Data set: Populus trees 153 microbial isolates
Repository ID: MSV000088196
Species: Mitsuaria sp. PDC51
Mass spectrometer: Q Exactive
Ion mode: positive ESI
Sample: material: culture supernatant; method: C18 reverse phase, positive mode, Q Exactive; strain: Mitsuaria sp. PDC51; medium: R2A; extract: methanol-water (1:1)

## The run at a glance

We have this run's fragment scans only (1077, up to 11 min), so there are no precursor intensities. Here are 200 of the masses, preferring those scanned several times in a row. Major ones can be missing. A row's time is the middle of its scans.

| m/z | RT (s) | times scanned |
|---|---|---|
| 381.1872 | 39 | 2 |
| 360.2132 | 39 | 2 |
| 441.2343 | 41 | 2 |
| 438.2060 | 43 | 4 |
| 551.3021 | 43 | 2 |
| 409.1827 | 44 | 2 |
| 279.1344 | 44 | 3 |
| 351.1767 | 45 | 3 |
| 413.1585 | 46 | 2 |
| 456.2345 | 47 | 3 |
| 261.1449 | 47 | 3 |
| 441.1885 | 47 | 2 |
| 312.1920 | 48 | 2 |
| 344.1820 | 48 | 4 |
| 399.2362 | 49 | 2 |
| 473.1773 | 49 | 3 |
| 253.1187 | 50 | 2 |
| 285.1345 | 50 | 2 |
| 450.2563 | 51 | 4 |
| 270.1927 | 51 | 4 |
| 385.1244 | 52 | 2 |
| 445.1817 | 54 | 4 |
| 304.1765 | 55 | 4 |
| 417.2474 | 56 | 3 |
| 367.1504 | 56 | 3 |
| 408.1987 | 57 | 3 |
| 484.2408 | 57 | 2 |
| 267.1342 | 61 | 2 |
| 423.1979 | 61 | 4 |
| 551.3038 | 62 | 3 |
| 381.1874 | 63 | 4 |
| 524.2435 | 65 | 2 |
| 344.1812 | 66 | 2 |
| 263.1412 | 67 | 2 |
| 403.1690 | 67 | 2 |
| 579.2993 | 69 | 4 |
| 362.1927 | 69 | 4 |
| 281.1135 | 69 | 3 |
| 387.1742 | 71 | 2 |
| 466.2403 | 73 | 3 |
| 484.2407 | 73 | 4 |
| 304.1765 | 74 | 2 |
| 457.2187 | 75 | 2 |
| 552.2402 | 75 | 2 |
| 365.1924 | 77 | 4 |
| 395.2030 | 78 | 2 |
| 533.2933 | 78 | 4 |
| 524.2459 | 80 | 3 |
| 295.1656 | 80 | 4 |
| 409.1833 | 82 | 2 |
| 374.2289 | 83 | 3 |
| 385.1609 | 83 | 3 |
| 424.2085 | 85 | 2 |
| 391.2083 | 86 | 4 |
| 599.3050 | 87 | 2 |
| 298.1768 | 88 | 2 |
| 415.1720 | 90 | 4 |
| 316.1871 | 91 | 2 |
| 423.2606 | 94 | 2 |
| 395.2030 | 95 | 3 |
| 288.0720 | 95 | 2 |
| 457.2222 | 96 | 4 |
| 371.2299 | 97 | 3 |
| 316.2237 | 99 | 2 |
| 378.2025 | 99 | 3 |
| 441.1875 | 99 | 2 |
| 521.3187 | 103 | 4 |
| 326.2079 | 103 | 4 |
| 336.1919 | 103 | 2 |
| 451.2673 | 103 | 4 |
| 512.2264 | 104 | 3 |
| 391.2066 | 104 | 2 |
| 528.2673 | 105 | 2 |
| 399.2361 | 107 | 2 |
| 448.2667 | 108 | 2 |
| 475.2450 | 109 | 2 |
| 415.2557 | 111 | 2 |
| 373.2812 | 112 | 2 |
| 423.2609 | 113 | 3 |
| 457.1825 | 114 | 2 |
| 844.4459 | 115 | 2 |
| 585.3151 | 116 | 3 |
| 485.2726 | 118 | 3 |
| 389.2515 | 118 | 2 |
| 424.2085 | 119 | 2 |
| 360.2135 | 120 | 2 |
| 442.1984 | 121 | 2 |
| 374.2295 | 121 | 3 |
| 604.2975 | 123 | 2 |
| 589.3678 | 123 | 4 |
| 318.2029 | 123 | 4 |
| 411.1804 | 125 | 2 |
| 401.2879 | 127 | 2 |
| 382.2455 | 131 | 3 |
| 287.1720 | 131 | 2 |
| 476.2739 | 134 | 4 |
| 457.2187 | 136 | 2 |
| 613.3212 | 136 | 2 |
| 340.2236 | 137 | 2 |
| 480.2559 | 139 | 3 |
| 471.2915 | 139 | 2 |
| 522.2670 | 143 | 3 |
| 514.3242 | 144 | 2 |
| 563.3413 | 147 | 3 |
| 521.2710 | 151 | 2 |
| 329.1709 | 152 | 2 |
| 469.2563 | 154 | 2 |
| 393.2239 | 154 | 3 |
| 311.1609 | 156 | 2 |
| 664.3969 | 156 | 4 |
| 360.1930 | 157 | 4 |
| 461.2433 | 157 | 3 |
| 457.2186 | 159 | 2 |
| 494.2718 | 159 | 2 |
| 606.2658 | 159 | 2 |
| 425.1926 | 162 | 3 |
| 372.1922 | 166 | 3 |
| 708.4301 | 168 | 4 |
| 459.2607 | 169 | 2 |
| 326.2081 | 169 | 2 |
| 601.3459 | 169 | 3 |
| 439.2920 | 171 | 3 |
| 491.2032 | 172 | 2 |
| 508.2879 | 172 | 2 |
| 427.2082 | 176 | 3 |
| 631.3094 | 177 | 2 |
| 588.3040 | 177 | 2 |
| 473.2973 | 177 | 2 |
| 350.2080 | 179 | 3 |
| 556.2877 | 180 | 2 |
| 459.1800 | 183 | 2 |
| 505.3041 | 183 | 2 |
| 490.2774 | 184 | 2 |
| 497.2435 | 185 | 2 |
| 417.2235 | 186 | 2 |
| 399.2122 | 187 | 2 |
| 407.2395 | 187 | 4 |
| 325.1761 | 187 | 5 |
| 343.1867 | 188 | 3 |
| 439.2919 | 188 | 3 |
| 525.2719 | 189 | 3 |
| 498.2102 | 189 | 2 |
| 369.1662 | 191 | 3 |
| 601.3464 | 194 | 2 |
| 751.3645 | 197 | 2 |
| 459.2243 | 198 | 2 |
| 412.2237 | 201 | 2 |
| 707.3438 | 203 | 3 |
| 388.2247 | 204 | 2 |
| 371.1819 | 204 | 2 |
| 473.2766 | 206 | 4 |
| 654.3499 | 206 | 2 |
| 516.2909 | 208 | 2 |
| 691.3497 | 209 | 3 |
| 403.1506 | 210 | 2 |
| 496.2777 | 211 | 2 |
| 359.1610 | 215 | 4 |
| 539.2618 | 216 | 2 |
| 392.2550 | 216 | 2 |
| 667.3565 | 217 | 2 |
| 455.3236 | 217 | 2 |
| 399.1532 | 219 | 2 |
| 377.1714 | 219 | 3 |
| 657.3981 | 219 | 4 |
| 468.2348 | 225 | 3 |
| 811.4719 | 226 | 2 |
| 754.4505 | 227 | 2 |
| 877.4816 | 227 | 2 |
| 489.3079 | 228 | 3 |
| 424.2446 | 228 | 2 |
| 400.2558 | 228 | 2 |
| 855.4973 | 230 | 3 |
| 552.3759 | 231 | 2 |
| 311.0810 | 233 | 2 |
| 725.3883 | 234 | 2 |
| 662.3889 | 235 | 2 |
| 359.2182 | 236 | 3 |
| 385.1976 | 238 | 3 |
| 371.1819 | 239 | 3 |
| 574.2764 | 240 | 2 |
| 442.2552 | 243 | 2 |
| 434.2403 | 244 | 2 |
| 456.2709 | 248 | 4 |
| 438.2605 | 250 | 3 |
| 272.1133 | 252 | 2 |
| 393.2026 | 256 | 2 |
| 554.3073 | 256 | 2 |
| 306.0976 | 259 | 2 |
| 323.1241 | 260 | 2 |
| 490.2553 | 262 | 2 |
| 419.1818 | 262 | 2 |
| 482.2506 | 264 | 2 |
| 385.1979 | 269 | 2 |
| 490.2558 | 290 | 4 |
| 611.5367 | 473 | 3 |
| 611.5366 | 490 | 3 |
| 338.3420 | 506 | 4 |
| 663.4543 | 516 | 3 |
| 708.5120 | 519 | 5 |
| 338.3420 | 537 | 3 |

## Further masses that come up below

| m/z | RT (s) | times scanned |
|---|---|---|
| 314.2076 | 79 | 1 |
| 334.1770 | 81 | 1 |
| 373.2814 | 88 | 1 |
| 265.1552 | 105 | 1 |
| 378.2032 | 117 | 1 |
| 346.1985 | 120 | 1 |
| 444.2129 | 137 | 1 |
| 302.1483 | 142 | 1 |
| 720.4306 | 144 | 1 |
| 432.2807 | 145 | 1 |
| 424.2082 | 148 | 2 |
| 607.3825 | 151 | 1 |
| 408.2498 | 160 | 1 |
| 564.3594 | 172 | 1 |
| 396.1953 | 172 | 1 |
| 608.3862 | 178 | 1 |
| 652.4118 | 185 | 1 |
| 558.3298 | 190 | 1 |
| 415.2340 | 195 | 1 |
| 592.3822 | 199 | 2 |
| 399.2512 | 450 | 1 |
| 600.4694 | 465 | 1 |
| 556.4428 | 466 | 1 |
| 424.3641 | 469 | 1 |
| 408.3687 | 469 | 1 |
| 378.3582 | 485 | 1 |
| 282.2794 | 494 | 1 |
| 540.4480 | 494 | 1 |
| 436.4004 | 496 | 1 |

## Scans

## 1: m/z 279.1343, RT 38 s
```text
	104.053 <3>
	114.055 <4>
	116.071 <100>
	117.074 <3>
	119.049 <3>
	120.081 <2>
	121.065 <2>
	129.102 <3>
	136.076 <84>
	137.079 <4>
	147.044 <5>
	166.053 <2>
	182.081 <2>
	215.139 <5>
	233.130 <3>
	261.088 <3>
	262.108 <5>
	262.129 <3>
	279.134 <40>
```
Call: Putatively tyrosyl-proline (C14H18N2O4, [M+H]+): NC(Cc1ccc(O)cc1)C(=O)N1CCCC1C(=O)O.
Peak assignments: m/z 114.055 C5H8NO2+ | m/z 116.071 C5H10NO2+ | m/z 119.049 C8H7O+ | m/z 121.065 C8H9O+ | m/z 136.076 C8H10NO+ tyrosine immonium | m/z 147.044 C9H7O2+ | m/z 262.108 C14H16NO4+ (loss of NH3) | m/z 279.134 C14H19N2O4+ precursor

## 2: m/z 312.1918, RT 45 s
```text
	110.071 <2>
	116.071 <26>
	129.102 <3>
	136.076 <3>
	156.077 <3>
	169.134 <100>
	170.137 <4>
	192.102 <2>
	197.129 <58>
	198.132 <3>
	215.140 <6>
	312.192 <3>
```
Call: [M+H]+ of C15H25N3O4; a weak lead is Pro-Val-Pro, CC(C)C(NC(=O)C1CCCN1)C(=O)N1CCCC1C(=O)O or something close to it. (p = 0.52).
Peak assignments: m/z 116.071 C5H10NO2+ | m/z 169.134 C9H17N2O+ | m/z 197.129 C10H17N2O2+ | m/z 215.140 C10H19N2O3+ (loss of C5H7NO) | m/z 312.192 C15H26N3O4+ precursor
Structure candidates for C15H25N3O4 [M+H]+, most likely first: Pro-Val-Pro, CC(C)C(NC(=O)C1CCCN1)C(=O)N1CCCC1C(=O)O: 0.42 | Val-pro-pro, CC(C)C(N)C(=O)N1CCCC1C(=O)N1CCCC1C(=O)O: 0.11 | something else: 0.47

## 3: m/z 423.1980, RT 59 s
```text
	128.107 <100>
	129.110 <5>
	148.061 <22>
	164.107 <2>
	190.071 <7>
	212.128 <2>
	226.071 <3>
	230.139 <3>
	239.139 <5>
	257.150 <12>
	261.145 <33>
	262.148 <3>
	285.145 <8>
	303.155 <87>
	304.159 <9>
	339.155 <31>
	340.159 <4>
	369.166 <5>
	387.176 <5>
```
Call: [M+H]+ of C17H30N2O10; a weak lead is N-Fructosyl isoleucylglutamate, CCC(C)C(NCC1(O)OCC(O)C(O)C1O)C(=O)NC(CCC(=O)O)C(=O)O or something close to it. (p = 0.52).
Peak assignments: m/z 128.107 C7H14NO+ | m/z 148.061 C5H10NO4+ | m/z 190.071 C7H12NO5+ | m/z 239.139 C12H19N2O3+ | m/z 257.150 C12H21N2O4+ | m/z 261.145 C11H21N2O5+ | m/z 285.145 C13H21N2O5+ | m/z 303.155 C13H23N2O6+ | m/z 339.155 C16H23N2O6+ | m/z 369.166 C17H25N2O7+ (loss of 3 H2O) | m/z 387.176 C17H27N2O8+ (loss of 2 H2O)

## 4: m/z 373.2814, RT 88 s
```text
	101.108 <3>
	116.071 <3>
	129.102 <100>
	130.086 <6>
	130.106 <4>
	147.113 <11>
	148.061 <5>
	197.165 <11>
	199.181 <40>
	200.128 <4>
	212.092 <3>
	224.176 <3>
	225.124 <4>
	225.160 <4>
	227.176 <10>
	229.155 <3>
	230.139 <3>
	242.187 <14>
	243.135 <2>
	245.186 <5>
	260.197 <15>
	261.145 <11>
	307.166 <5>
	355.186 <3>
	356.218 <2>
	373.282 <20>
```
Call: [M+H]+ of C18H36N4O4; a weak lead is Leu-Lys-Leu, CC(C)CC(N)C(=O)NC(CCCCN)C(=O)NC(CC(C)C)C(=O)O or something close to it. (p = 0.52).
Peak assignments: m/z 130.086 C6H12NO2+ | m/z 147.113 C6H15N2O2+ | m/z 148.061 C5H10NO4+ | m/z 197.165 C11H21N2O+ | m/z 199.181 C11H23N2O+ | m/z 200.128 C10H18NO3+ | m/z 227.176 C12H23N2O2+ | m/z 242.187 C12H24N3O2+ | m/z 245.186 C12H25N2O3+ | m/z 260.197 C12H26N3O3+ | m/z 373.282 C18H37N4O4+ precursor

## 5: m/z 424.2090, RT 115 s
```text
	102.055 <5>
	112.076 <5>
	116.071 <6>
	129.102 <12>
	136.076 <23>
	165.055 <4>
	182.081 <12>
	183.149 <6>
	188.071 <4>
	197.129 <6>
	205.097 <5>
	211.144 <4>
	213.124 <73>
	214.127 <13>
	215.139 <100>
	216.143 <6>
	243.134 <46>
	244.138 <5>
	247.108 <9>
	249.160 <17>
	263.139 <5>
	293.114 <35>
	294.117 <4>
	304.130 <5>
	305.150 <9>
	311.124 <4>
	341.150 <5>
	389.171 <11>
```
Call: [M+H]+ of C20H29N3O7; a weak lead is Ile-Tyr-Glu, CCC(C)C(N)C(=O)NC(Cc1ccc(O)cc1)C(=O)NC(CCC(=O)O)C(=O)O or something close to it. (p = 0.52).
Peak assignments: m/z 102.055 C4H8NO2+ | m/z 112.076 C6H10NO+ | m/z 116.071 C5H10NO2+ | m/z 136.076 C8H10NO+ | m/z 165.055 C9H9O3+ | m/z 182.081 C9H12NO3+ | m/z 183.149 C10H19N2O+ | m/z 188.071 C11H10NO2+ | m/z 197.129 C10H17N2O2+ | m/z 205.097 C11H13N2O2+ | m/z 211.144 C11H19N2O2+ | m/z 213.124 C10H17N2O3+ | m/z 215.139 C10H19N2O3+ | m/z 243.134 C11H19N2O4+ | m/z 247.108 C13H15N2O3+ | m/z 249.160 C14H21N2O2+ | m/z 263.139 C14H19N2O3+ | m/z 293.114 C14H17N2O5+ | m/z 304.130 C15H18N3O4+ | m/z 305.150 C16H21N2O4+ | m/z 311.124 C14H19N2O6+ | m/z 341.150 C19H21N2O4+ | m/z 389.171 C20H25N2O6+ (loss of H2O + NH3)

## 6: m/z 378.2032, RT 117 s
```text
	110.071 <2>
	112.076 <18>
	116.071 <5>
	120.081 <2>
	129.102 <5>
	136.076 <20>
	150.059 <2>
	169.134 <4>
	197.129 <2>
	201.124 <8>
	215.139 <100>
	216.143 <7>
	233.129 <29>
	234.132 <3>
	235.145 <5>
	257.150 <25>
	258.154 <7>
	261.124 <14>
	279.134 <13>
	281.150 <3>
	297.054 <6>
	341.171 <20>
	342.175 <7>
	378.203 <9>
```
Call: [M+H]+ of C19H27N3O5; a weak lead is Tyr-Pro-Val, CC(C)C(NC(=O)C1CCCN1C(=O)C(N)Cc1ccc(O)cc1)C(=O)O or something close to it. (p = 0.51).
Peak assignments: m/z 112.076 C6H10NO+ | m/z 116.071 C5H10NO2+ | m/z 136.076 C8H10NO+ | m/z 169.134 C9H17N2O+ | m/z 201.124 C9H17N2O3+ | m/z 215.139 C10H19N2O3+ | m/z 233.129 C13H17N2O2+ | m/z 235.145 C13H19N2O2+ | m/z 257.150 C12H21N2O4+ | m/z 261.124 C14H17N2O3+ | m/z 279.134 C14H19N2O4+ (loss of C5H9NO) | m/z 378.203 C19H28N3O5+ precursor
Structure candidates for C19H27N3O5 [M+H]+, most likely first: Tyr-Pro-Val, CC(C)C(NC(=O)C1CCCN1C(=O)C(N)Cc1ccc(O)cc1)C(=O)O: 0.14 | something else: 0.86

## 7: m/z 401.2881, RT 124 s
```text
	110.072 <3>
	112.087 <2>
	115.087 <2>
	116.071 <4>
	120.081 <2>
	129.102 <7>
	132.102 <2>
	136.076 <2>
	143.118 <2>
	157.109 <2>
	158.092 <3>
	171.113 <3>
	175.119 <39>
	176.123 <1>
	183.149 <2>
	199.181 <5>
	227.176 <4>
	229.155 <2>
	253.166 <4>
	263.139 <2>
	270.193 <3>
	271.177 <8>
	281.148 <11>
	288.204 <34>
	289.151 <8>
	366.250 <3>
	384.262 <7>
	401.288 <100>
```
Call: [M+H]+ of C18H36N6O4; probably IIR, CCC(C)C(N)C(=O)NC(C(=O)NC(CCCN=C(N)N)C(=O)O)C(C)CC or a near isomer. (p = 0.80). Class: Polypeptides.
Peak assignments: m/z 110.072 C5H8N3+ | m/z 112.087 C5H10N3+ | m/z 115.087 C5H11N2O+ | m/z 116.071 C5H10NO2+ | m/z 132.102 C6H14NO2+ | m/z 136.076 C8H10NO+ | m/z 143.118 C7H15N2O+ | m/z 157.109 C6H13N4O+ | m/z 158.092 C6H12N3O2+ | m/z 171.113 C8H15N2O2+ | m/z 175.119 C6H15N4O2+ | m/z 183.149 C10H19N2O+ | m/z 199.181 C11H23N2O+ | m/z 227.176 C12H23N2O2+ | m/z 229.155 C11H21N2O3+ | m/z 253.166 C12H21N4O2+ | m/z 270.193 C12H24N5O2+ | m/z 271.177 C12H23N4O3+ | m/z 288.204 C12H26N5O3+ | m/z 366.250 C18H32N5O3+ (loss of H2O + NH3) | m/z 384.262 C18H34N5O4+ (loss of NH3) | m/z 401.288 C18H37N6O4+ precursor

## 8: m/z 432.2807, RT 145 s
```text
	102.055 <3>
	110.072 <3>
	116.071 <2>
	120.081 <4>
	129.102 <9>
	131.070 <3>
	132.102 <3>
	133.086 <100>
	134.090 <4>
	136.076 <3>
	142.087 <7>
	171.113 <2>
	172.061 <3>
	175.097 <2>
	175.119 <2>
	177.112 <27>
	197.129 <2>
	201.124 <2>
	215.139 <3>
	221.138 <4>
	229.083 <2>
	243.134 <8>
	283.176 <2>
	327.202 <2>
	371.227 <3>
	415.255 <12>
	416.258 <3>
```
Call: [M+NH4]+ of C18H38O10; probably Nonaethylene glycol, OCCOCCOCCOCCOCCOCCOCCOCCOCCO or a near isomer. (p = 0.81). Class: Organooxygen compounds.
Peak assignments: m/z 133.086 C6H13O3+ | m/z 177.112 C8H17O4+ | m/z 221.138 C10H21O5+ | m/z 415.255 C18H39O10+ (loss of NH3)
Structure candidates for C18H38O10 [M+NH4]+, most likely first: Nonaethylene glycol, OCCOCCOCCOCCOCCOCCOCCOCCOCCO: 0.37 | something else: 0.63

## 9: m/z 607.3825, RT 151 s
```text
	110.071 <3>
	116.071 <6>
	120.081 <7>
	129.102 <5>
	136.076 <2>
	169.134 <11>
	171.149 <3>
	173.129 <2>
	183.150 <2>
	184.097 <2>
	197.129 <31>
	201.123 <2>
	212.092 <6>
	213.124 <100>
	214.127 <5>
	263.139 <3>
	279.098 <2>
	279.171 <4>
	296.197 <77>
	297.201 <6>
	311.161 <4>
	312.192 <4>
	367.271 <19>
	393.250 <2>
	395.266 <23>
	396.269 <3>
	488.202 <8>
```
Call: [M+H]+ of C30H50N6O7; a weak lead is CC(C)C(NC(=O)C1CCCN1)C(=O)NC(C(=O)NC(C(=O)N1CCCC1C(=O)N1CCCC1C(=O)O)C(C)C)C(C)C or something close to it. (p = 0.64). Class: Polypeptides.
Peak assignments: m/z 116.071 C5H10NO2+ | m/z 169.134 C9H17N2O+ | m/z 197.129 C10H17N2O2+ | m/z 212.092 C10H14NO4+ | m/z 213.124 C10H17N2O3+ | m/z 296.197 C15H26N3O3+ | m/z 367.271 C19H35N4O3+ | m/z 395.266 C20H35N4O4+

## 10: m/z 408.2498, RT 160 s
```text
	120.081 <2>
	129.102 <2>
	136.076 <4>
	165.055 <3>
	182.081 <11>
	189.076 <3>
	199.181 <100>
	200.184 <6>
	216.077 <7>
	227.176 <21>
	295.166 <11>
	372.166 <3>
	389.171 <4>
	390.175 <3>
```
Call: [M+H]+ of C21H33N3O5; a weak lead is Ile-Leu-Tyr, CCC(C)C(N)C(=O)NC(CC(C)C)C(=O)NC(Cc1ccc(O)cc1)C(=O)O or something close to it. (p = 0.52).
Peak assignments: m/z 136.076 C8H10NO+ | m/z 182.081 C9H12NO3+ | m/z 199.181 C11H23N2O+ | m/z 216.077 C11H10N3O2+ | m/z 227.176 C12H23N2O2+ | m/z 295.166 C15H23N2O4+

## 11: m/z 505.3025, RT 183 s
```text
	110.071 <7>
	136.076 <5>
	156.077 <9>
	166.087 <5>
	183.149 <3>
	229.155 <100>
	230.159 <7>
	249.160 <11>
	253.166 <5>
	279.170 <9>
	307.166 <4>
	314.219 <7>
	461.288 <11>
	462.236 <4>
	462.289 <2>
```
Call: [M+H]+ of C26H40N4O6; a weak lead is Neuromedin N (1-4), CCC(C)C(N)C(=O)N1CCCC1C(=O)NC(Cc1ccc(O)cc1)C(=O)NC(C(=O)O)C(C)CC or something close to it. This scan alone may not settle the call. (p = 0.52).
Peak assignments: m/z 110.071 C5H8N3+ | m/z 136.076 C8H10NO+ | m/z 156.077 C6H10N3O2+ | m/z 166.087 C9H12NO2+ | m/z 229.155 C11H21N2O3+ | m/z 249.160 C14H21N2O2+ | m/z 253.166 C12H21N4O2+ | m/z 279.170 C15H23N2O3+ | m/z 307.166 C16H23N2O4+ | m/z 461.288 C25H39N3O5+•

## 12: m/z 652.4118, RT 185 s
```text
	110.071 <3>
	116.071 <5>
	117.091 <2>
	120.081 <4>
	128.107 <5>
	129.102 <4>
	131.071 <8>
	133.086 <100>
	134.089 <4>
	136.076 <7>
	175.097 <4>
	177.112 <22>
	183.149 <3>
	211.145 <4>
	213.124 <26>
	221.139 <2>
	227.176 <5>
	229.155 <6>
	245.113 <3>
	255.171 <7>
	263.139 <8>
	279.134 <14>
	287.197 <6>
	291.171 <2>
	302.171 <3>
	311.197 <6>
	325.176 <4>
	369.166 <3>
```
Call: [M+NH4]+ of C28H58O15; probably HO-PEG14-OH, OCCOCCOCCOCCOCCOCCOCCOCCOCCOCCOCCOCCOCCOCCO or a near isomer. (p = 0.77).
Peak assignments: m/z 131.071 C6H11O3+ | m/z 133.086 C6H13O3+ | m/z 175.097 C8H15O4+ | m/z 177.112 C8H17O4+
Structure candidates for C28H58O15 [M+NH4]+, most likely first: HO-PEG14-OH, OCCOCCOCCOCCOCCOCCOCCOCCOCCOCCOCCOCCOCCOCCO: 0.35 | something else: 0.65

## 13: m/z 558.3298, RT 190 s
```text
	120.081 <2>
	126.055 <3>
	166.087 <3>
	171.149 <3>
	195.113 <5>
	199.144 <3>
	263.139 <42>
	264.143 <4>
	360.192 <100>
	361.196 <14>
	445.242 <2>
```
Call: [M+H]+ of C29H43N5O6; probably CC(C)C(N)C(=O)NC(C(=O)N1CCCC1C(=O)N1CCCC1C(=O)NC(Cc1ccccc1)C(=O)O)C(C)C or a near isomer. (p = 0.78). Class: Polypeptides.
Peak assignments: m/z 195.113 C10H15N2O2+ | m/z 263.139 C14H19N2O3+ | m/z 360.192 C19H26N3O4+

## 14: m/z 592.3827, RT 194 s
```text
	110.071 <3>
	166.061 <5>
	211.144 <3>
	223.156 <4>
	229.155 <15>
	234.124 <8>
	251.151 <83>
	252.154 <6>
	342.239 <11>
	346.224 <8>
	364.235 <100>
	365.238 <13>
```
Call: [M+H]+ of C29H49N7O6; a weak lead is CCC(C)C(NC(=O)C1CCCN1C(=O)C(Cc1cnc[nH]1)NC(=O)C(CC(C)C)NC(=O)C(N)CC(C)C)C(=O)O or something close to it. (p = 0.52).
Peak assignments: m/z 166.061 C7H8N3O2+ | m/z 223.156 C11H19N4O+ | m/z 229.155 C11H21N2O3+ | m/z 234.124 C12H16N3O2+ | m/z 251.151 C12H19N4O2+ | m/z 346.224 C18H28N5O2+ | m/z 364.235 C18H30N5O3+

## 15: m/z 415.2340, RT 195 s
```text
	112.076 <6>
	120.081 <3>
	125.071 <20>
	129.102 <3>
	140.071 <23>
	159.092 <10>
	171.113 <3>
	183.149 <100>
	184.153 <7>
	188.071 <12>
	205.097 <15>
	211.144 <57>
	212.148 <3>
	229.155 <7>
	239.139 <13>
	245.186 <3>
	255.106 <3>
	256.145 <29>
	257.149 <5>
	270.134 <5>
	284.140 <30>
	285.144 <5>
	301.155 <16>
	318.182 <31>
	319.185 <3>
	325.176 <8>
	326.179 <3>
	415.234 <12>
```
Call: [M+H]+ of C22H30N4O4; a weak lead is CC(C)CC(NC(=O)C1CCCN1)C(=O)NC(Cc1c[nH]c2ccccc12)C(=O)O or something close to it. (p = 0.51).
Peak assignments: m/z 112.076 C6H10NO+ | m/z 125.071 C6H9N2O+ | m/z 140.071 C7H10NO2+ | m/z 159.092 C10H11N2+ | m/z 183.149 C10H19N2O+ | m/z 188.071 C11H10NO2+ | m/z 205.097 C11H13N2O2+ | m/z 211.144 C11H19N2O2+ | m/z 229.155 C11H21N2O3+ | m/z 239.139 C12H19N2O3+ | m/z 256.145 C15H18N3O+ | m/z 284.140 C16H18N3O2+ | m/z 301.155 C17H21N2O3+ | m/z 318.182 C17H24N3O3+ (loss of C5H7NO) | m/z 415.234 C22H31N4O4+ precursor

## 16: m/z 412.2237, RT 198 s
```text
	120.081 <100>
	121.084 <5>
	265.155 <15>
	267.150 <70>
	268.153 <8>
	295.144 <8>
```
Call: [M+H]+ of C23H29N3O4; probably Phe-Phe-Val, CC(C)C(NC(=O)C(Cc1ccccc1)NC(=O)C(N)Cc1ccccc1)C(=O)O or a near isomer. (p = 0.73). Class: Carboxylic acids and derivatives.
Peak assignments: m/z 265.155 C14H21N2O3+ | m/z 267.150 C17H19N2O+ | m/z 295.144 C18H19N2O2+

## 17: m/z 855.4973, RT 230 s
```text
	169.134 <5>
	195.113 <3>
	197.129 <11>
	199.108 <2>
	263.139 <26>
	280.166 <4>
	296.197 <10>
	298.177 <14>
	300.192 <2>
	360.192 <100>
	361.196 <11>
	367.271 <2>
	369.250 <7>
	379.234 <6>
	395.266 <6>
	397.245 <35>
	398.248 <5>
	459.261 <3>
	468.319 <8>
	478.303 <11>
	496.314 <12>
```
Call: [M+H]+ of C43H66N8O10; a weak lead is CC(C)C(NC(=O)C(NC(=O)C1CCCN1C(=O)C(N)C(C)O)C(C)C)C(=O)NC(C(=O)N1CCCC1C(=O)N1CCCC1C(=O)NC(Cc1ccccc1)C(=O)O)C(C)C or something close to it. (p = 0.63). Class: Polypeptides.
Peak assignments: m/z 169.134 C9H17N2O+ | m/z 197.129 C10H17N2O2+ | m/z 263.139 C14H19N2O3+ | m/z 296.197 C15H26N3O3+

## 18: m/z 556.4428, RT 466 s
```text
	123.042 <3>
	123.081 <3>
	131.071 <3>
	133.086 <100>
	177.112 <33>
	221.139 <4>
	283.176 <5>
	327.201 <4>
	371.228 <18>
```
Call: [M+NH4]+ of C28H58O9; a weak lead is Octaethylene glycol monododecyl ether, CCCCCCCCCCCCOCCOCCOCCOCCOCCOCCOCCOCCO or something close to it. (p = 0.68). Class: Organooxygen compounds.
Peak assignments: m/z 133.086 C6H13O3+ | m/z 177.112 C8H17O4+ | m/z 283.176 C12H27O7+ | m/z 327.201 C14H31O8+ | m/z 371.228 C16H35O9+

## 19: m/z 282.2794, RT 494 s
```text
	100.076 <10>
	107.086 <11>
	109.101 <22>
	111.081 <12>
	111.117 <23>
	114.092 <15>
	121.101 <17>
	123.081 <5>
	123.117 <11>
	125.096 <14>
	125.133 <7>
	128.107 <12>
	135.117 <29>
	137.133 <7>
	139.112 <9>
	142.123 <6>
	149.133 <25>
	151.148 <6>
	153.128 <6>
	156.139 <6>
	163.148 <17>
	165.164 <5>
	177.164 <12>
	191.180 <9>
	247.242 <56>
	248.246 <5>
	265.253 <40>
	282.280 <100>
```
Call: Tentatively the lipid FA 18:1 amide (C18H35NO, [M+H]+). (p = 0.52).
Peak assignments: m/z 100.076 C5H10NO+ | m/z 107.086 C8H11+ | m/z 109.101 C8H13+ | m/z 111.081 C7H11O+ | m/z 111.117 C8H15+ | m/z 114.092 C6H12NO+ | m/z 121.101 C9H13+ | m/z 123.081 C8H11O+ | m/z 123.117 C9H15+ | m/z 125.096 C8H13O+ | m/z 125.133 C9H17+ | m/z 128.107 C7H14NO+ | m/z 135.117 C10H15+ | m/z 137.133 C10H17+ | m/z 139.112 C9H15O+ | m/z 142.123 C8H16NO+ | m/z 149.133 C11H17+ | m/z 151.148 C11H19+ | m/z 153.128 C10H17O+ | m/z 156.139 C9H18NO+ | m/z 165.164 C12H21+ | m/z 247.242 C18H31+ (loss of H2O + NH3) | m/z 265.253 C18H33O+ (loss of NH3) | m/z 282.280 C18H36NO+ precursor

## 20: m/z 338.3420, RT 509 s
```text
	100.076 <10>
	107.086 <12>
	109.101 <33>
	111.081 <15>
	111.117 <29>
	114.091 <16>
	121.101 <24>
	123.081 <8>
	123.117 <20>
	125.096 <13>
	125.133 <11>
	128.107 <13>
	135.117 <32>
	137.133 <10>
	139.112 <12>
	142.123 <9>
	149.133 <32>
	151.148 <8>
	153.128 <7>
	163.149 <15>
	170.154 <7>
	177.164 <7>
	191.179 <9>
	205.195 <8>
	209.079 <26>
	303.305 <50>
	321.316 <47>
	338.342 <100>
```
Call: C22H43NO, [M+H]+: FA 22:1 amide or an isomer (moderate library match).
Peak assignments: m/z 109.101 C8H13+ | m/z 111.117 C8H15+ | m/z 114.091 C6H12NO+ | m/z 121.101 C9H13+ | m/z 123.117 C9H15+ | m/z 125.133 C9H17+ | m/z 128.107 C7H14NO+ | m/z 135.117 C10H15+ | m/z 137.133 C10H17+ | m/z 139.112 C9H15O+ | m/z 142.123 C8H16NO+ | m/z 149.133 C11H17+ | m/z 151.148 C11H19+ | m/z 153.128 C10H17O+ | m/z 163.149 C12H19+ | m/z 170.154 C10H20NO+ | m/z 177.164 C13H21+ | m/z 303.305 C22H39+ (loss of H2O + NH3) | m/z 321.316 C22H41O+ (loss of NH3) | m/z 338.342 C22H44NO+ precursor

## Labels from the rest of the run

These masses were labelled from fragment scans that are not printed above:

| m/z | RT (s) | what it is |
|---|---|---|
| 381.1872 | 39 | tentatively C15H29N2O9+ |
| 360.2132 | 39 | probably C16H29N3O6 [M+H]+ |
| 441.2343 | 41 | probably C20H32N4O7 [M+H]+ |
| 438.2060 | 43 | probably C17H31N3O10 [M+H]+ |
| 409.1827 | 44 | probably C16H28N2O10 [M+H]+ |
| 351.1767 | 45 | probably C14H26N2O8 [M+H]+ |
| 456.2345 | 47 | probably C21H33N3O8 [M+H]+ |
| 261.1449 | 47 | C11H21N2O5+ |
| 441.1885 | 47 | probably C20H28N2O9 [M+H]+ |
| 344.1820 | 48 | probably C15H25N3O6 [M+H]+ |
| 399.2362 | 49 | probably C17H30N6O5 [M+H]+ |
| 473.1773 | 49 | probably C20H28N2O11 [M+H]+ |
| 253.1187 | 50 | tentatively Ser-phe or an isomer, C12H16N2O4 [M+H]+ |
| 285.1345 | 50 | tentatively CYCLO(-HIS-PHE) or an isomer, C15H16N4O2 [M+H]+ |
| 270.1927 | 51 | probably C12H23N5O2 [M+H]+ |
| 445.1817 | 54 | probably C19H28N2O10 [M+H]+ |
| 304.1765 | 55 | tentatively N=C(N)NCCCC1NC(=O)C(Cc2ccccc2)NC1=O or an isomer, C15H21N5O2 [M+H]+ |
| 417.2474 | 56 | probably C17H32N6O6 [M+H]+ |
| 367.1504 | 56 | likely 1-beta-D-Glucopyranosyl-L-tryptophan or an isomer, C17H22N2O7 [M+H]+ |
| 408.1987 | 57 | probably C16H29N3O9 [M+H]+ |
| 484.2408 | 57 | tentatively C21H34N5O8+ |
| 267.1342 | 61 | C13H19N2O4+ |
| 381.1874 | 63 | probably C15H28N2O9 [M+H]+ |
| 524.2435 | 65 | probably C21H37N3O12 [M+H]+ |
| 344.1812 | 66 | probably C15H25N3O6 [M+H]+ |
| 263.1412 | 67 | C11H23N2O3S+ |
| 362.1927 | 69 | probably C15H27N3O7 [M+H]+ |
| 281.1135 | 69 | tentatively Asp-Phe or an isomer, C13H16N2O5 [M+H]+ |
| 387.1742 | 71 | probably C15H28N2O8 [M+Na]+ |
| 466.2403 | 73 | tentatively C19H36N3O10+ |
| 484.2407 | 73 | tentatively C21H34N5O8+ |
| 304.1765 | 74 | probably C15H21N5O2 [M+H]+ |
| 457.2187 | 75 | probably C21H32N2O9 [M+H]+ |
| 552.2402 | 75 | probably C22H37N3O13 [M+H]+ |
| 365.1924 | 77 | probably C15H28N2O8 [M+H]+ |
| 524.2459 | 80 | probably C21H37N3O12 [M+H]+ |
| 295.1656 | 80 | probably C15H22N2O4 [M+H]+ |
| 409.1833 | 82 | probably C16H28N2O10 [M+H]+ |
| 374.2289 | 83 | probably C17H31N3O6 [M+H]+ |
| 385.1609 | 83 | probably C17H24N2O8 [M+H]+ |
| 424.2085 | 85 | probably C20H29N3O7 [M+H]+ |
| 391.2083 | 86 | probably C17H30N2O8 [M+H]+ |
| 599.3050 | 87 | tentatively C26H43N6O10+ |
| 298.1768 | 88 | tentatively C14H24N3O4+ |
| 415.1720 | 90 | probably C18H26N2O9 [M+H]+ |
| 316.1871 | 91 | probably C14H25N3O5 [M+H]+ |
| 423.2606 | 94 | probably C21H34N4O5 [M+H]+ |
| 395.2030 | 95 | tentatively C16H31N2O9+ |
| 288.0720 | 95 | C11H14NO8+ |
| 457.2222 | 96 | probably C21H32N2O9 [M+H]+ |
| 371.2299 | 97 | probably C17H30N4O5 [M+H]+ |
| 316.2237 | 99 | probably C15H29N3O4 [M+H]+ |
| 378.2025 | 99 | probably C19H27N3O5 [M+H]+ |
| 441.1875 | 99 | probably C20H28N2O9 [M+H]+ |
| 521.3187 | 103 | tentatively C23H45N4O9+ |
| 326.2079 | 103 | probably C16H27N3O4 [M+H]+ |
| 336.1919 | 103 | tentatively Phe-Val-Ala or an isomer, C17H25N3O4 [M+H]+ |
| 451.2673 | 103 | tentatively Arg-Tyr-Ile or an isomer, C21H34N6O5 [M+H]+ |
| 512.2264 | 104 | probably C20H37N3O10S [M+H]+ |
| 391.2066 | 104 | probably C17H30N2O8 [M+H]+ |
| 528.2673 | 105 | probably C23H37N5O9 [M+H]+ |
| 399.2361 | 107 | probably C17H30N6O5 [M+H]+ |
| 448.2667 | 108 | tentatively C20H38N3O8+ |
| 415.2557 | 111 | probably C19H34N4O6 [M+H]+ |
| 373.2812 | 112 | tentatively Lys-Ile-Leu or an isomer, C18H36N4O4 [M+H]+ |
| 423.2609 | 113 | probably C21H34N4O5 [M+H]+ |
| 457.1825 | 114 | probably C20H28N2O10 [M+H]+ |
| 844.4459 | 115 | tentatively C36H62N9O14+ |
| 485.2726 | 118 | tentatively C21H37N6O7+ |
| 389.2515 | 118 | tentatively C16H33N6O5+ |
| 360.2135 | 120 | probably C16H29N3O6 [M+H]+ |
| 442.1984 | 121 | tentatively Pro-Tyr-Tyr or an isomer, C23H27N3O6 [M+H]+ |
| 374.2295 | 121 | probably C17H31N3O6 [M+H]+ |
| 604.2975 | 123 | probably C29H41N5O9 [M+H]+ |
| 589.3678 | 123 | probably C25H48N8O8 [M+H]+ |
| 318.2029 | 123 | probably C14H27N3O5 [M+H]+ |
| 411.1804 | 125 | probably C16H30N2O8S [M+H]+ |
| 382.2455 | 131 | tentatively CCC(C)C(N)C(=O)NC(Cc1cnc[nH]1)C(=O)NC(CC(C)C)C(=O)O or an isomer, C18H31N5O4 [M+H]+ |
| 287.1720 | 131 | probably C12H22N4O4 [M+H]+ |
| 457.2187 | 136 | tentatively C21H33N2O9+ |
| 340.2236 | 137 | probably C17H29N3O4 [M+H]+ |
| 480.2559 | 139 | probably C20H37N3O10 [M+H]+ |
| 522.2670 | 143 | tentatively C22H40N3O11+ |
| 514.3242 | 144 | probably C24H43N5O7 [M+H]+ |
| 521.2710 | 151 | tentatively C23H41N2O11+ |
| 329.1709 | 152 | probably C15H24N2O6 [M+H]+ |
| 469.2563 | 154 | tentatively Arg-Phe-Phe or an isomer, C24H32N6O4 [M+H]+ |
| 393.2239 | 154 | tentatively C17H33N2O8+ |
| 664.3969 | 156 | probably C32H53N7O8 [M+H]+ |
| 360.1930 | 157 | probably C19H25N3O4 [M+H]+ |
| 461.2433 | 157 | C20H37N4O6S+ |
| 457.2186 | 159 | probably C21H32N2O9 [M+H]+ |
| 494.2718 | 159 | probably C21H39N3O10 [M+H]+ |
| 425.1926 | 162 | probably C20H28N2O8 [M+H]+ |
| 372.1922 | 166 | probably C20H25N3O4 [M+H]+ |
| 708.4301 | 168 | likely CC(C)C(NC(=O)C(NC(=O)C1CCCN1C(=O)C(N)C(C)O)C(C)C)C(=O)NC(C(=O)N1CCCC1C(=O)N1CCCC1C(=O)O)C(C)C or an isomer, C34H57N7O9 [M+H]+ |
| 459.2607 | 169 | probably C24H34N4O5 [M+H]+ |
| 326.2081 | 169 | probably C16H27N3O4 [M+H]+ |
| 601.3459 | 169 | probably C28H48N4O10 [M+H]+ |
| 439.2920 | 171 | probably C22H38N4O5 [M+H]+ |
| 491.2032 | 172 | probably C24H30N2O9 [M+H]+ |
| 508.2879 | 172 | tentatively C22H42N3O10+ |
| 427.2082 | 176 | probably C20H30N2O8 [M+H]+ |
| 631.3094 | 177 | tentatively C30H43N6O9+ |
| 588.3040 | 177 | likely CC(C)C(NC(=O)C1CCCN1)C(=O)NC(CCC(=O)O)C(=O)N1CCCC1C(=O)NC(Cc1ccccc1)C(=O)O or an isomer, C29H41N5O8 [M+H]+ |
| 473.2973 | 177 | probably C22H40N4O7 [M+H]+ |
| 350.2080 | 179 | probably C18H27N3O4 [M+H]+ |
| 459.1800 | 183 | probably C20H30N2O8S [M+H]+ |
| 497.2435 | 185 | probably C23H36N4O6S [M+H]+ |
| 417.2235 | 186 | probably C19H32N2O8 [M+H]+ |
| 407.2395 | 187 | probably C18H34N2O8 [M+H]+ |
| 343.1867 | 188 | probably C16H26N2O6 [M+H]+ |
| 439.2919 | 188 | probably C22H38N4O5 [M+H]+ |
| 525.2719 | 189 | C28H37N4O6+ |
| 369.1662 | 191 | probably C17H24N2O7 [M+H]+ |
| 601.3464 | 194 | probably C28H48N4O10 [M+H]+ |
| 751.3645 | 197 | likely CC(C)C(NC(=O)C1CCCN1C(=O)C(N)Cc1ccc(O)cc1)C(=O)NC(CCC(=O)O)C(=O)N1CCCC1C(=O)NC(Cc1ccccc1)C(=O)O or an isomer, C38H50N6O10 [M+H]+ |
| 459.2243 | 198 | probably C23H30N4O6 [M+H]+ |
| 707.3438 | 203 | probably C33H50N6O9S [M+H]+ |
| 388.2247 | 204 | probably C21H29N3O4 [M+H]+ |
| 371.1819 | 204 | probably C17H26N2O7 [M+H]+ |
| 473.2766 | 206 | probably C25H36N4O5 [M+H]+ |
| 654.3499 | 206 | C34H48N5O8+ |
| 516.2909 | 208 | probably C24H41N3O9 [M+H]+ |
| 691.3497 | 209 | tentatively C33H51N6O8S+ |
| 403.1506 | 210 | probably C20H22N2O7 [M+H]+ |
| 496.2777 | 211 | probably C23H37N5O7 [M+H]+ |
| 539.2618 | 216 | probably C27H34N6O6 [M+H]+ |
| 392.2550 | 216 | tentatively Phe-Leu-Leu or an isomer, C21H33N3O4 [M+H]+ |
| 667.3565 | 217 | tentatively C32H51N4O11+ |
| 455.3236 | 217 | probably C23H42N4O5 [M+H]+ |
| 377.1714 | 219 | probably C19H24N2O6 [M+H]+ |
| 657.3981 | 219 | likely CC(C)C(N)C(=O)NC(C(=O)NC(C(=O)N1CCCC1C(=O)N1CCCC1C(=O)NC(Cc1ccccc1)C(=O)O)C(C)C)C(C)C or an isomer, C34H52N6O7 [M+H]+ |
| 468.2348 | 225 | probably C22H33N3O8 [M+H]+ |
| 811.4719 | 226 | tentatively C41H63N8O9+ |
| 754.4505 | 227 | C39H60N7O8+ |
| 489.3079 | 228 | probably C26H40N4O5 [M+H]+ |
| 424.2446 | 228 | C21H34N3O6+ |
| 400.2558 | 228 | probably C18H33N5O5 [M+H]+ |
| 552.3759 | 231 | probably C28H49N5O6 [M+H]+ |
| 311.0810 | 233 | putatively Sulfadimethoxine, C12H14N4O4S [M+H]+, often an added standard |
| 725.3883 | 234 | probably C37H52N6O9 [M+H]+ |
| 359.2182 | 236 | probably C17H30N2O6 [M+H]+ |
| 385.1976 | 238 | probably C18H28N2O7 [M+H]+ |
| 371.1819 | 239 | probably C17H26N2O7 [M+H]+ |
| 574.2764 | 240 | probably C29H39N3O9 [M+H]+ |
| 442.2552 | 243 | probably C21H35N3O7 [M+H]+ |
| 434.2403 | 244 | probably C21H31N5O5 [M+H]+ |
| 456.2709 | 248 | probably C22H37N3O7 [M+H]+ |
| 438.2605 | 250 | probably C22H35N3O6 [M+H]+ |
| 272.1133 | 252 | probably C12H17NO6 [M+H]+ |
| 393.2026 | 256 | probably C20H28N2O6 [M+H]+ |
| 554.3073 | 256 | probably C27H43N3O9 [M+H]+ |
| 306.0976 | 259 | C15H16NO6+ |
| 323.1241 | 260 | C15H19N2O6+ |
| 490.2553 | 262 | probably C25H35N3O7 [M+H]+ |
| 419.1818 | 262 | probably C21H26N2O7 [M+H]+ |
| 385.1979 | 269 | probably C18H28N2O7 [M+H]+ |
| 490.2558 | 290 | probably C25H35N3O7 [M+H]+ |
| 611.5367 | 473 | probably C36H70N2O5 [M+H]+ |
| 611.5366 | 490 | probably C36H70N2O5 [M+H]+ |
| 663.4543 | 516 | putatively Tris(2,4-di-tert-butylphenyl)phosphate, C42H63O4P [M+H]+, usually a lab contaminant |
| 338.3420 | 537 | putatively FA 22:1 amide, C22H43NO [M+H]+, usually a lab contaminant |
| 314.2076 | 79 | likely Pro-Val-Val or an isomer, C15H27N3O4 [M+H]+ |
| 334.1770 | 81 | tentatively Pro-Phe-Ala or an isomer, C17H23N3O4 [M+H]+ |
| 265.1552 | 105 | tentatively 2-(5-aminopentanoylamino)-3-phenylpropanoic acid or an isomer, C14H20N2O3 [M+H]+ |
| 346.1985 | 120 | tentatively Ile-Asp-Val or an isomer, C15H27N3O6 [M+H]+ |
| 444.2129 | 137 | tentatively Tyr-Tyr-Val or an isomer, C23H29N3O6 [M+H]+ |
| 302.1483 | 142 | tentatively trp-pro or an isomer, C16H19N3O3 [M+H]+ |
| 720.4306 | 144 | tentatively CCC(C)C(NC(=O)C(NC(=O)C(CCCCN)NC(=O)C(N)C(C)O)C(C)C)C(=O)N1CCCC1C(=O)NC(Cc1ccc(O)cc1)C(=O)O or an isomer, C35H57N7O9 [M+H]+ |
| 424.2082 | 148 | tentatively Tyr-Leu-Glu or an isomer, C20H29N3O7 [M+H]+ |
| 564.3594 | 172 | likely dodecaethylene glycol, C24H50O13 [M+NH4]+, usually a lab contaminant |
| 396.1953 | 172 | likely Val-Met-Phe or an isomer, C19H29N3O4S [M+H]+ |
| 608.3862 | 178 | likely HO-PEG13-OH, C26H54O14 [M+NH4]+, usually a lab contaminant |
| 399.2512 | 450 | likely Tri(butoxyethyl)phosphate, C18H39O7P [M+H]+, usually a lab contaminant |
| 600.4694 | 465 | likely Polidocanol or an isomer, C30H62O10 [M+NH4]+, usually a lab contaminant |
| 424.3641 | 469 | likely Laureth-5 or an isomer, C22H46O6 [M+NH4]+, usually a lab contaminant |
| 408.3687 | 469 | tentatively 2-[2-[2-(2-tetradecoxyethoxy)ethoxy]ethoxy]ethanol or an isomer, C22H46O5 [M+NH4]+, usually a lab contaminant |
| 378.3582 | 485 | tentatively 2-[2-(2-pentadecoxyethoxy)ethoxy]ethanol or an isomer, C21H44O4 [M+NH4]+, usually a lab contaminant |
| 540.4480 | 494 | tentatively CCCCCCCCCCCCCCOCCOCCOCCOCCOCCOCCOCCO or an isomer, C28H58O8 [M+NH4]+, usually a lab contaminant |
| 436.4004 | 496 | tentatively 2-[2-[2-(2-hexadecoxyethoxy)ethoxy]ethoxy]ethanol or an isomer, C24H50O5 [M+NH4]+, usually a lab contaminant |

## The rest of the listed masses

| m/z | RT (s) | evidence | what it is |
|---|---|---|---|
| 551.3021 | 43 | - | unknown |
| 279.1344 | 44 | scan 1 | putatively tyrosyl-proline, C14H18N2O4 [M+H]+ |
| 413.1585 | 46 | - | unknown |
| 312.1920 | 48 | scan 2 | tentatively Pro-Val-Pro or an isomer, C15H25N3O4 [M+H]+ |
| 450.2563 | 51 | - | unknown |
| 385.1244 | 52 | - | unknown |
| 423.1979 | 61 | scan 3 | tentatively N-Fructosyl isoleucylglutamate or an isomer, C17H30N2O10 [M+H]+ |
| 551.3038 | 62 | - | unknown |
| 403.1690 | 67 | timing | probably [M+Na]+ of the molecule that gives 381.1874 (C15H28N2O9) |
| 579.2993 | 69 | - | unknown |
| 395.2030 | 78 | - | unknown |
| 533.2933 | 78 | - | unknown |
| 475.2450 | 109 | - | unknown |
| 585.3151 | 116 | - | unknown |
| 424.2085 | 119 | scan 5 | tentatively Ile-Tyr-Glu or an isomer, C20H29N3O7 [M+H]+ |
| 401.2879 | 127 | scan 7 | likely IIR or an isomer, C18H36N6O4 [M+H]+ |
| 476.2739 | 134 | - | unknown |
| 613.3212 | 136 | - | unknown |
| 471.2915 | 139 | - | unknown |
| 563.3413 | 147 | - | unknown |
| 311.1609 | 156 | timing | probably [M+H-H2O]+ of the molecule that gives 329.1709 (C15H24N2O6) |
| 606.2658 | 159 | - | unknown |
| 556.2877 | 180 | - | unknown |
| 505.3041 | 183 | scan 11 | tentatively Neuromedin N (1-4) or an isomer, C26H40N4O6 [M+H]+ |
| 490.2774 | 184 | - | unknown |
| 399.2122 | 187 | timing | probably [M+H-H2O]+ of the molecule that gives 417.2235 (C19H32N2O8) |
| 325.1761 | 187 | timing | probably [M+H-H2O]+ of the molecule that gives 343.1867 (C16H26N2O6) |
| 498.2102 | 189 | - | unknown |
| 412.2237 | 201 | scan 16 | likely Phe-Phe-Val or an isomer, C23H29N3O4 [M+H]+ |
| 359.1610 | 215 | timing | probably [M+H-H2O]+ of the molecule that gives 377.1714 (C19H24N2O6) |
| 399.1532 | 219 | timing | probably [M+Na]+ of the molecule that gives 377.1714 (C19H24N2O6) |
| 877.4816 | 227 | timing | probably [M+Na]+ of the molecule that gives 855.4973 (C43H66N8O10) |
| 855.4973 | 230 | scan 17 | tentatively CC(C)C(NC(=O)C(NC(=O)C1CCCN1C(=O)C(N)C(C)O)C(C)C)C(=O)NC(C(=O)N1CCCC1C(=O)N1CCCC1C(=O)NC(Cc1ccccc1)C(=O)O)C(C)C or an isomer, C43H66N8O10 [M+H]+ |
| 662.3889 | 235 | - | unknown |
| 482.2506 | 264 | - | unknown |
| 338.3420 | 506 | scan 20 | tentatively FA 22:1 amide or an isomer, C22H43NO [M+H]+, usually a lab contaminant |
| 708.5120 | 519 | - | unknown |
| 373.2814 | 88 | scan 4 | tentatively Leu-Lys-Leu or an isomer, C18H36N4O4 [M+H]+ |
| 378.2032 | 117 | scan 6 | tentatively Tyr-Pro-Val or an isomer, C19H27N3O5 [M+H]+ |
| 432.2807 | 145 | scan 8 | likely Nonaethylene glycol or an isomer, C18H38O10 [M+NH4]+, usually a lab contaminant |
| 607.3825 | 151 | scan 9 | tentatively CC(C)C(NC(=O)C1CCCN1)C(=O)NC(C(=O)NC(C(=O)N1CCCC1C(=O)N1CCCC1C(=O)O)C(C)C)C(C)C or an isomer, C30H50N6O7 [M+H]+ |
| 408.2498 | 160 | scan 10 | tentatively Ile-Leu-Tyr or an isomer, C21H33N3O5 [M+H]+ |
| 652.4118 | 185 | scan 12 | likely HO-PEG14-OH or an isomer, C28H58O15 [M+NH4]+, usually a lab contaminant |
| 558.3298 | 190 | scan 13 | likely CC(C)C(N)C(=O)NC(C(=O)N1CCCC1C(=O)N1CCCC1C(=O)NC(Cc1ccccc1)C(=O)O)C(C)C or an isomer, C29H43N5O6 [M+H]+ |
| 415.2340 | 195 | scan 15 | tentatively CC(C)CC(NC(=O)C1CCCN1)C(=O)NC(Cc1c[nH]c2ccccc12)C(=O)O or an isomer, C22H30N4O4 [M+H]+ |
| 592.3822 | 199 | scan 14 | tentatively CCC(C)C(NC(=O)C1CCCN1C(=O)C(Cc1cnc[nH]1)NC(=O)C(CC(C)C)NC(=O)C(N)CC(C)C)C(=O)O or an isomer, C29H49N7O6 [M+H]+ |
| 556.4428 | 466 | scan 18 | tentatively Octaethylene glycol monododecyl ether or an isomer, C28H58O9 [M+NH4]+, usually a lab contaminant |
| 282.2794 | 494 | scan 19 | tentatively FA 18:1 amide, C18H35NO [M+H]+, usually a lab contaminant |

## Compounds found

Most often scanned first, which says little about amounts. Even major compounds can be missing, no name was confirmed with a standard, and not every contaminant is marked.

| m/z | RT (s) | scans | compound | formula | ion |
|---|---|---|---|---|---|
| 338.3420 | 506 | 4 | tentatively FA 22:1 amide or an isomer, usually a lab contaminant | C22H43NO | [M+H]+ |
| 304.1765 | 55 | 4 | tentatively N=C(N)NCCCC1NC(=O)C(Cc2ccccc2)NC1=O or an isomer | C15H21N5O2 | [M+H]+ |
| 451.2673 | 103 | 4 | tentatively Arg-Tyr-Ile or an isomer | C21H34N6O5 | [M+H]+ |
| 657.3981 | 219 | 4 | likely CC(C)C(N)C(=O)NC(C(=O)NC(C(=O)N1CCCC1C(=O)N1CCCC1C(=O)NC(Cc1ccccc1)C(=O)O)C(C)C)C(C)C or an isomer | C34H52N6O7 | [M+H]+ |
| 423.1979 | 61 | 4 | tentatively N-Fructosyl isoleucylglutamate or an isomer | C17H30N2O10 | [M+H]+ |
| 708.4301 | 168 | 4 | likely CC(C)C(NC(=O)C(NC(=O)C1CCCN1C(=O)C(N)C(C)O)C(C)C)C(=O)NC(C(=O)N1CCCC1C(=O)N1CCCC1C(=O)O)C(C)C or an isomer | C34H57N7O9 | [M+H]+ |
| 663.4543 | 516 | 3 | putatively Tris(2,4-di-tert-butylphenyl)phosphate, usually a lab contaminant | C42H63O4P | [M+H]+ |
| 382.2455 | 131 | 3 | tentatively CCC(C)C(N)C(=O)NC(Cc1cnc[nH]1)C(=O)NC(CC(C)C)C(=O)O or an isomer | C18H31N5O4 | [M+H]+ |
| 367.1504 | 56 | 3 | likely 1-beta-D-Glucopyranosyl-L-tryptophan or an isomer | C17H22N2O7 | [M+H]+ |
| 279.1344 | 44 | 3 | putatively tyrosyl-proline | C14H18N2O4 | [M+H]+ |
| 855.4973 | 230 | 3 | tentatively CC(C)C(NC(=O)C(NC(=O)C1CCCN1C(=O)C(N)C(C)O)C(C)C)C(=O)NC(C(=O)N1CCCC1C(=O)N1CCCC1C(=O)NC(Cc1ccccc1)C(=O)O)C(C)C or an isomer | C43H66N8O10 | [M+H]+ |
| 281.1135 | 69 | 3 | tentatively Asp-Phe or an isomer | C13H16N2O5 | [M+H]+ |
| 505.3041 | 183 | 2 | tentatively Neuromedin N (1-4) or an isomer | C26H40N4O6 | [M+H]+ |
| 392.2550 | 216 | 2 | tentatively Phe-Leu-Leu or an isomer | C21H33N3O4 | [M+H]+ |
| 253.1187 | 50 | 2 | tentatively Ser-phe or an isomer | C12H16N2O4 | [M+H]+ |
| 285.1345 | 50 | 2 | tentatively CYCLO(-HIS-PHE) or an isomer | C15H16N4O2 | [M+H]+ |
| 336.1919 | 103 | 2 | tentatively Phe-Val-Ala or an isomer | C17H25N3O4 | [M+H]+ |
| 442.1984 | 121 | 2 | tentatively Pro-Tyr-Tyr or an isomer | C23H27N3O6 | [M+H]+ |
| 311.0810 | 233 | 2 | putatively Sulfadimethoxine, often an added standard | C12H14N4O4S | [M+H]+ |
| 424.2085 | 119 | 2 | tentatively Ile-Tyr-Glu or an isomer | C20H29N3O7 | [M+H]+ |
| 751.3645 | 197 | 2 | likely CC(C)C(NC(=O)C1CCCN1C(=O)C(N)Cc1ccc(O)cc1)C(=O)NC(CCC(=O)O)C(=O)N1CCCC1C(=O)NC(Cc1ccccc1)C(=O)O or an isomer | C38H50N6O10 | [M+H]+ |
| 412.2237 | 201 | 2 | likely Phe-Phe-Val or an isomer | C23H29N3O4 | [M+H]+ |
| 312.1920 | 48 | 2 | tentatively Pro-Val-Pro or an isomer | C15H25N3O4 | [M+H]+ |
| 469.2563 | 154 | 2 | tentatively Arg-Phe-Phe or an isomer | C24H32N6O4 | [M+H]+ |
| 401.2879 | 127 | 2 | likely IIR or an isomer | C18H36N6O4 | [M+H]+ |
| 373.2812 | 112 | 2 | tentatively Lys-Ile-Leu or an isomer | C18H36N4O4 | [M+H]+ |
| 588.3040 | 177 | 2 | likely CC(C)C(NC(=O)C1CCCN1)C(=O)NC(CCC(=O)O)C(=O)N1CCCC1C(=O)NC(Cc1ccccc1)C(=O)O or an isomer | C29H41N5O8 | [M+H]+ |
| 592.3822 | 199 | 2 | tentatively CCC(C)C(NC(=O)C1CCCN1C(=O)C(Cc1cnc[nH]1)NC(=O)C(CC(C)C)NC(=O)C(N)CC(C)C)C(=O)O or an isomer | C29H49N7O6 | [M+H]+ |
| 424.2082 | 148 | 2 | tentatively Tyr-Leu-Glu or an isomer | C20H29N3O7 | [M+H]+ |
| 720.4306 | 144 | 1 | tentatively CCC(C)C(NC(=O)C(NC(=O)C(CCCCN)NC(=O)C(N)C(C)O)C(C)C)C(=O)N1CCCC1C(=O)NC(Cc1ccc(O)cc1)C(=O)O or an isomer | C35H57N7O9 | [M+H]+ |
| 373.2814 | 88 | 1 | tentatively Leu-Lys-Leu or an isomer | C18H36N4O4 | [M+H]+ |
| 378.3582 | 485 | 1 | tentatively 2-[2-(2-pentadecoxyethoxy)ethoxy]ethanol or an isomer, usually a lab contaminant | C21H44O4 | [M+NH4]+ |
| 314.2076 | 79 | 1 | likely Pro-Val-Val or an isomer | C15H27N3O4 | [M+H]+ |
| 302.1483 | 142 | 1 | tentatively trp-pro or an isomer | C16H19N3O3 | [M+H]+ |
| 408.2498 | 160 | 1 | tentatively Ile-Leu-Tyr or an isomer | C21H33N3O5 | [M+H]+ |
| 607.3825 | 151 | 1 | tentatively CC(C)C(NC(=O)C1CCCN1)C(=O)NC(C(=O)NC(C(=O)N1CCCC1C(=O)N1CCCC1C(=O)O)C(C)C)C(C)C or an isomer | C30H50N6O7 | [M+H]+ |
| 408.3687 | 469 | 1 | tentatively 2-[2-[2-(2-tetradecoxyethoxy)ethoxy]ethoxy]ethanol or an isomer, usually a lab contaminant | C22H46O5 | [M+NH4]+ |
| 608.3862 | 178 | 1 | likely HO-PEG13-OH, usually a lab contaminant | C26H54O14 | [M+NH4]+ |
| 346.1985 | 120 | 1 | tentatively Ile-Asp-Val or an isomer | C15H27N3O6 | [M+H]+ |
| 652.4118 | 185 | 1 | likely HO-PEG14-OH or an isomer, usually a lab contaminant | C28H58O15 | [M+NH4]+ |
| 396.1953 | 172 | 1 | likely Val-Met-Phe or an isomer | C19H29N3O4S | [M+H]+ |
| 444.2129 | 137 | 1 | tentatively Tyr-Tyr-Val or an isomer | C23H29N3O6 | [M+H]+ |
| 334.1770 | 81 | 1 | tentatively Pro-Phe-Ala or an isomer | C17H23N3O4 | [M+H]+ |
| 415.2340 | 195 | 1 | tentatively CC(C)CC(NC(=O)C1CCCN1)C(=O)NC(Cc1c[nH]c2ccccc12)C(=O)O or an isomer | C22H30N4O4 | [M+H]+ |
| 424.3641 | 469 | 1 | likely Laureth-5 or an isomer, usually a lab contaminant | C22H46O6 | [M+NH4]+ |
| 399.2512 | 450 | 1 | likely Tri(butoxyethyl)phosphate, usually a lab contaminant | C18H39O7P | [M+H]+ |
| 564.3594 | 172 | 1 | likely dodecaethylene glycol, usually a lab contaminant | C24H50O13 | [M+NH4]+ |
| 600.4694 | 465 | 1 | likely Polidocanol or an isomer, usually a lab contaminant | C30H62O10 | [M+NH4]+ |
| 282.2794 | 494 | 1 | tentatively FA 18:1 amide, usually a lab contaminant | C18H35NO | [M+H]+ |
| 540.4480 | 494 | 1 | tentatively CCCCCCCCCCCCCCOCCOCCOCCOCCOCCOCCOCCO or an isomer, usually a lab contaminant | C28H58O8 | [M+NH4]+ |
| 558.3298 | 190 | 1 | likely CC(C)C(N)C(=O)NC(C(=O)N1CCCC1C(=O)N1CCCC1C(=O)NC(Cc1ccccc1)C(=O)O)C(C)C or an isomer | C29H43N5O6 | [M+H]+ |
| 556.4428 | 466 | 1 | tentatively Octaethylene glycol monododecyl ether or an isomer, usually a lab contaminant | C28H58O9 | [M+NH4]+ |
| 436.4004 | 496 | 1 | tentatively 2-[2-[2-(2-hexadecoxyethoxy)ethoxy]ethoxy]ethanol or an isomer, usually a lab contaminant | C24H50O5 | [M+NH4]+ |
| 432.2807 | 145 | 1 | likely Nonaethylene glycol or an isomer, usually a lab contaminant | C18H38O10 | [M+NH4]+ |
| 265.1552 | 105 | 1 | tentatively 2-(5-aminopentanoylamino)-3-phenylpropanoic acid or an isomer | C14H20N2O3 | [M+H]+ |
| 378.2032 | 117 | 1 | tentatively Tyr-Pro-Val or an isomer | C19H27N3O5 | [M+H]+ |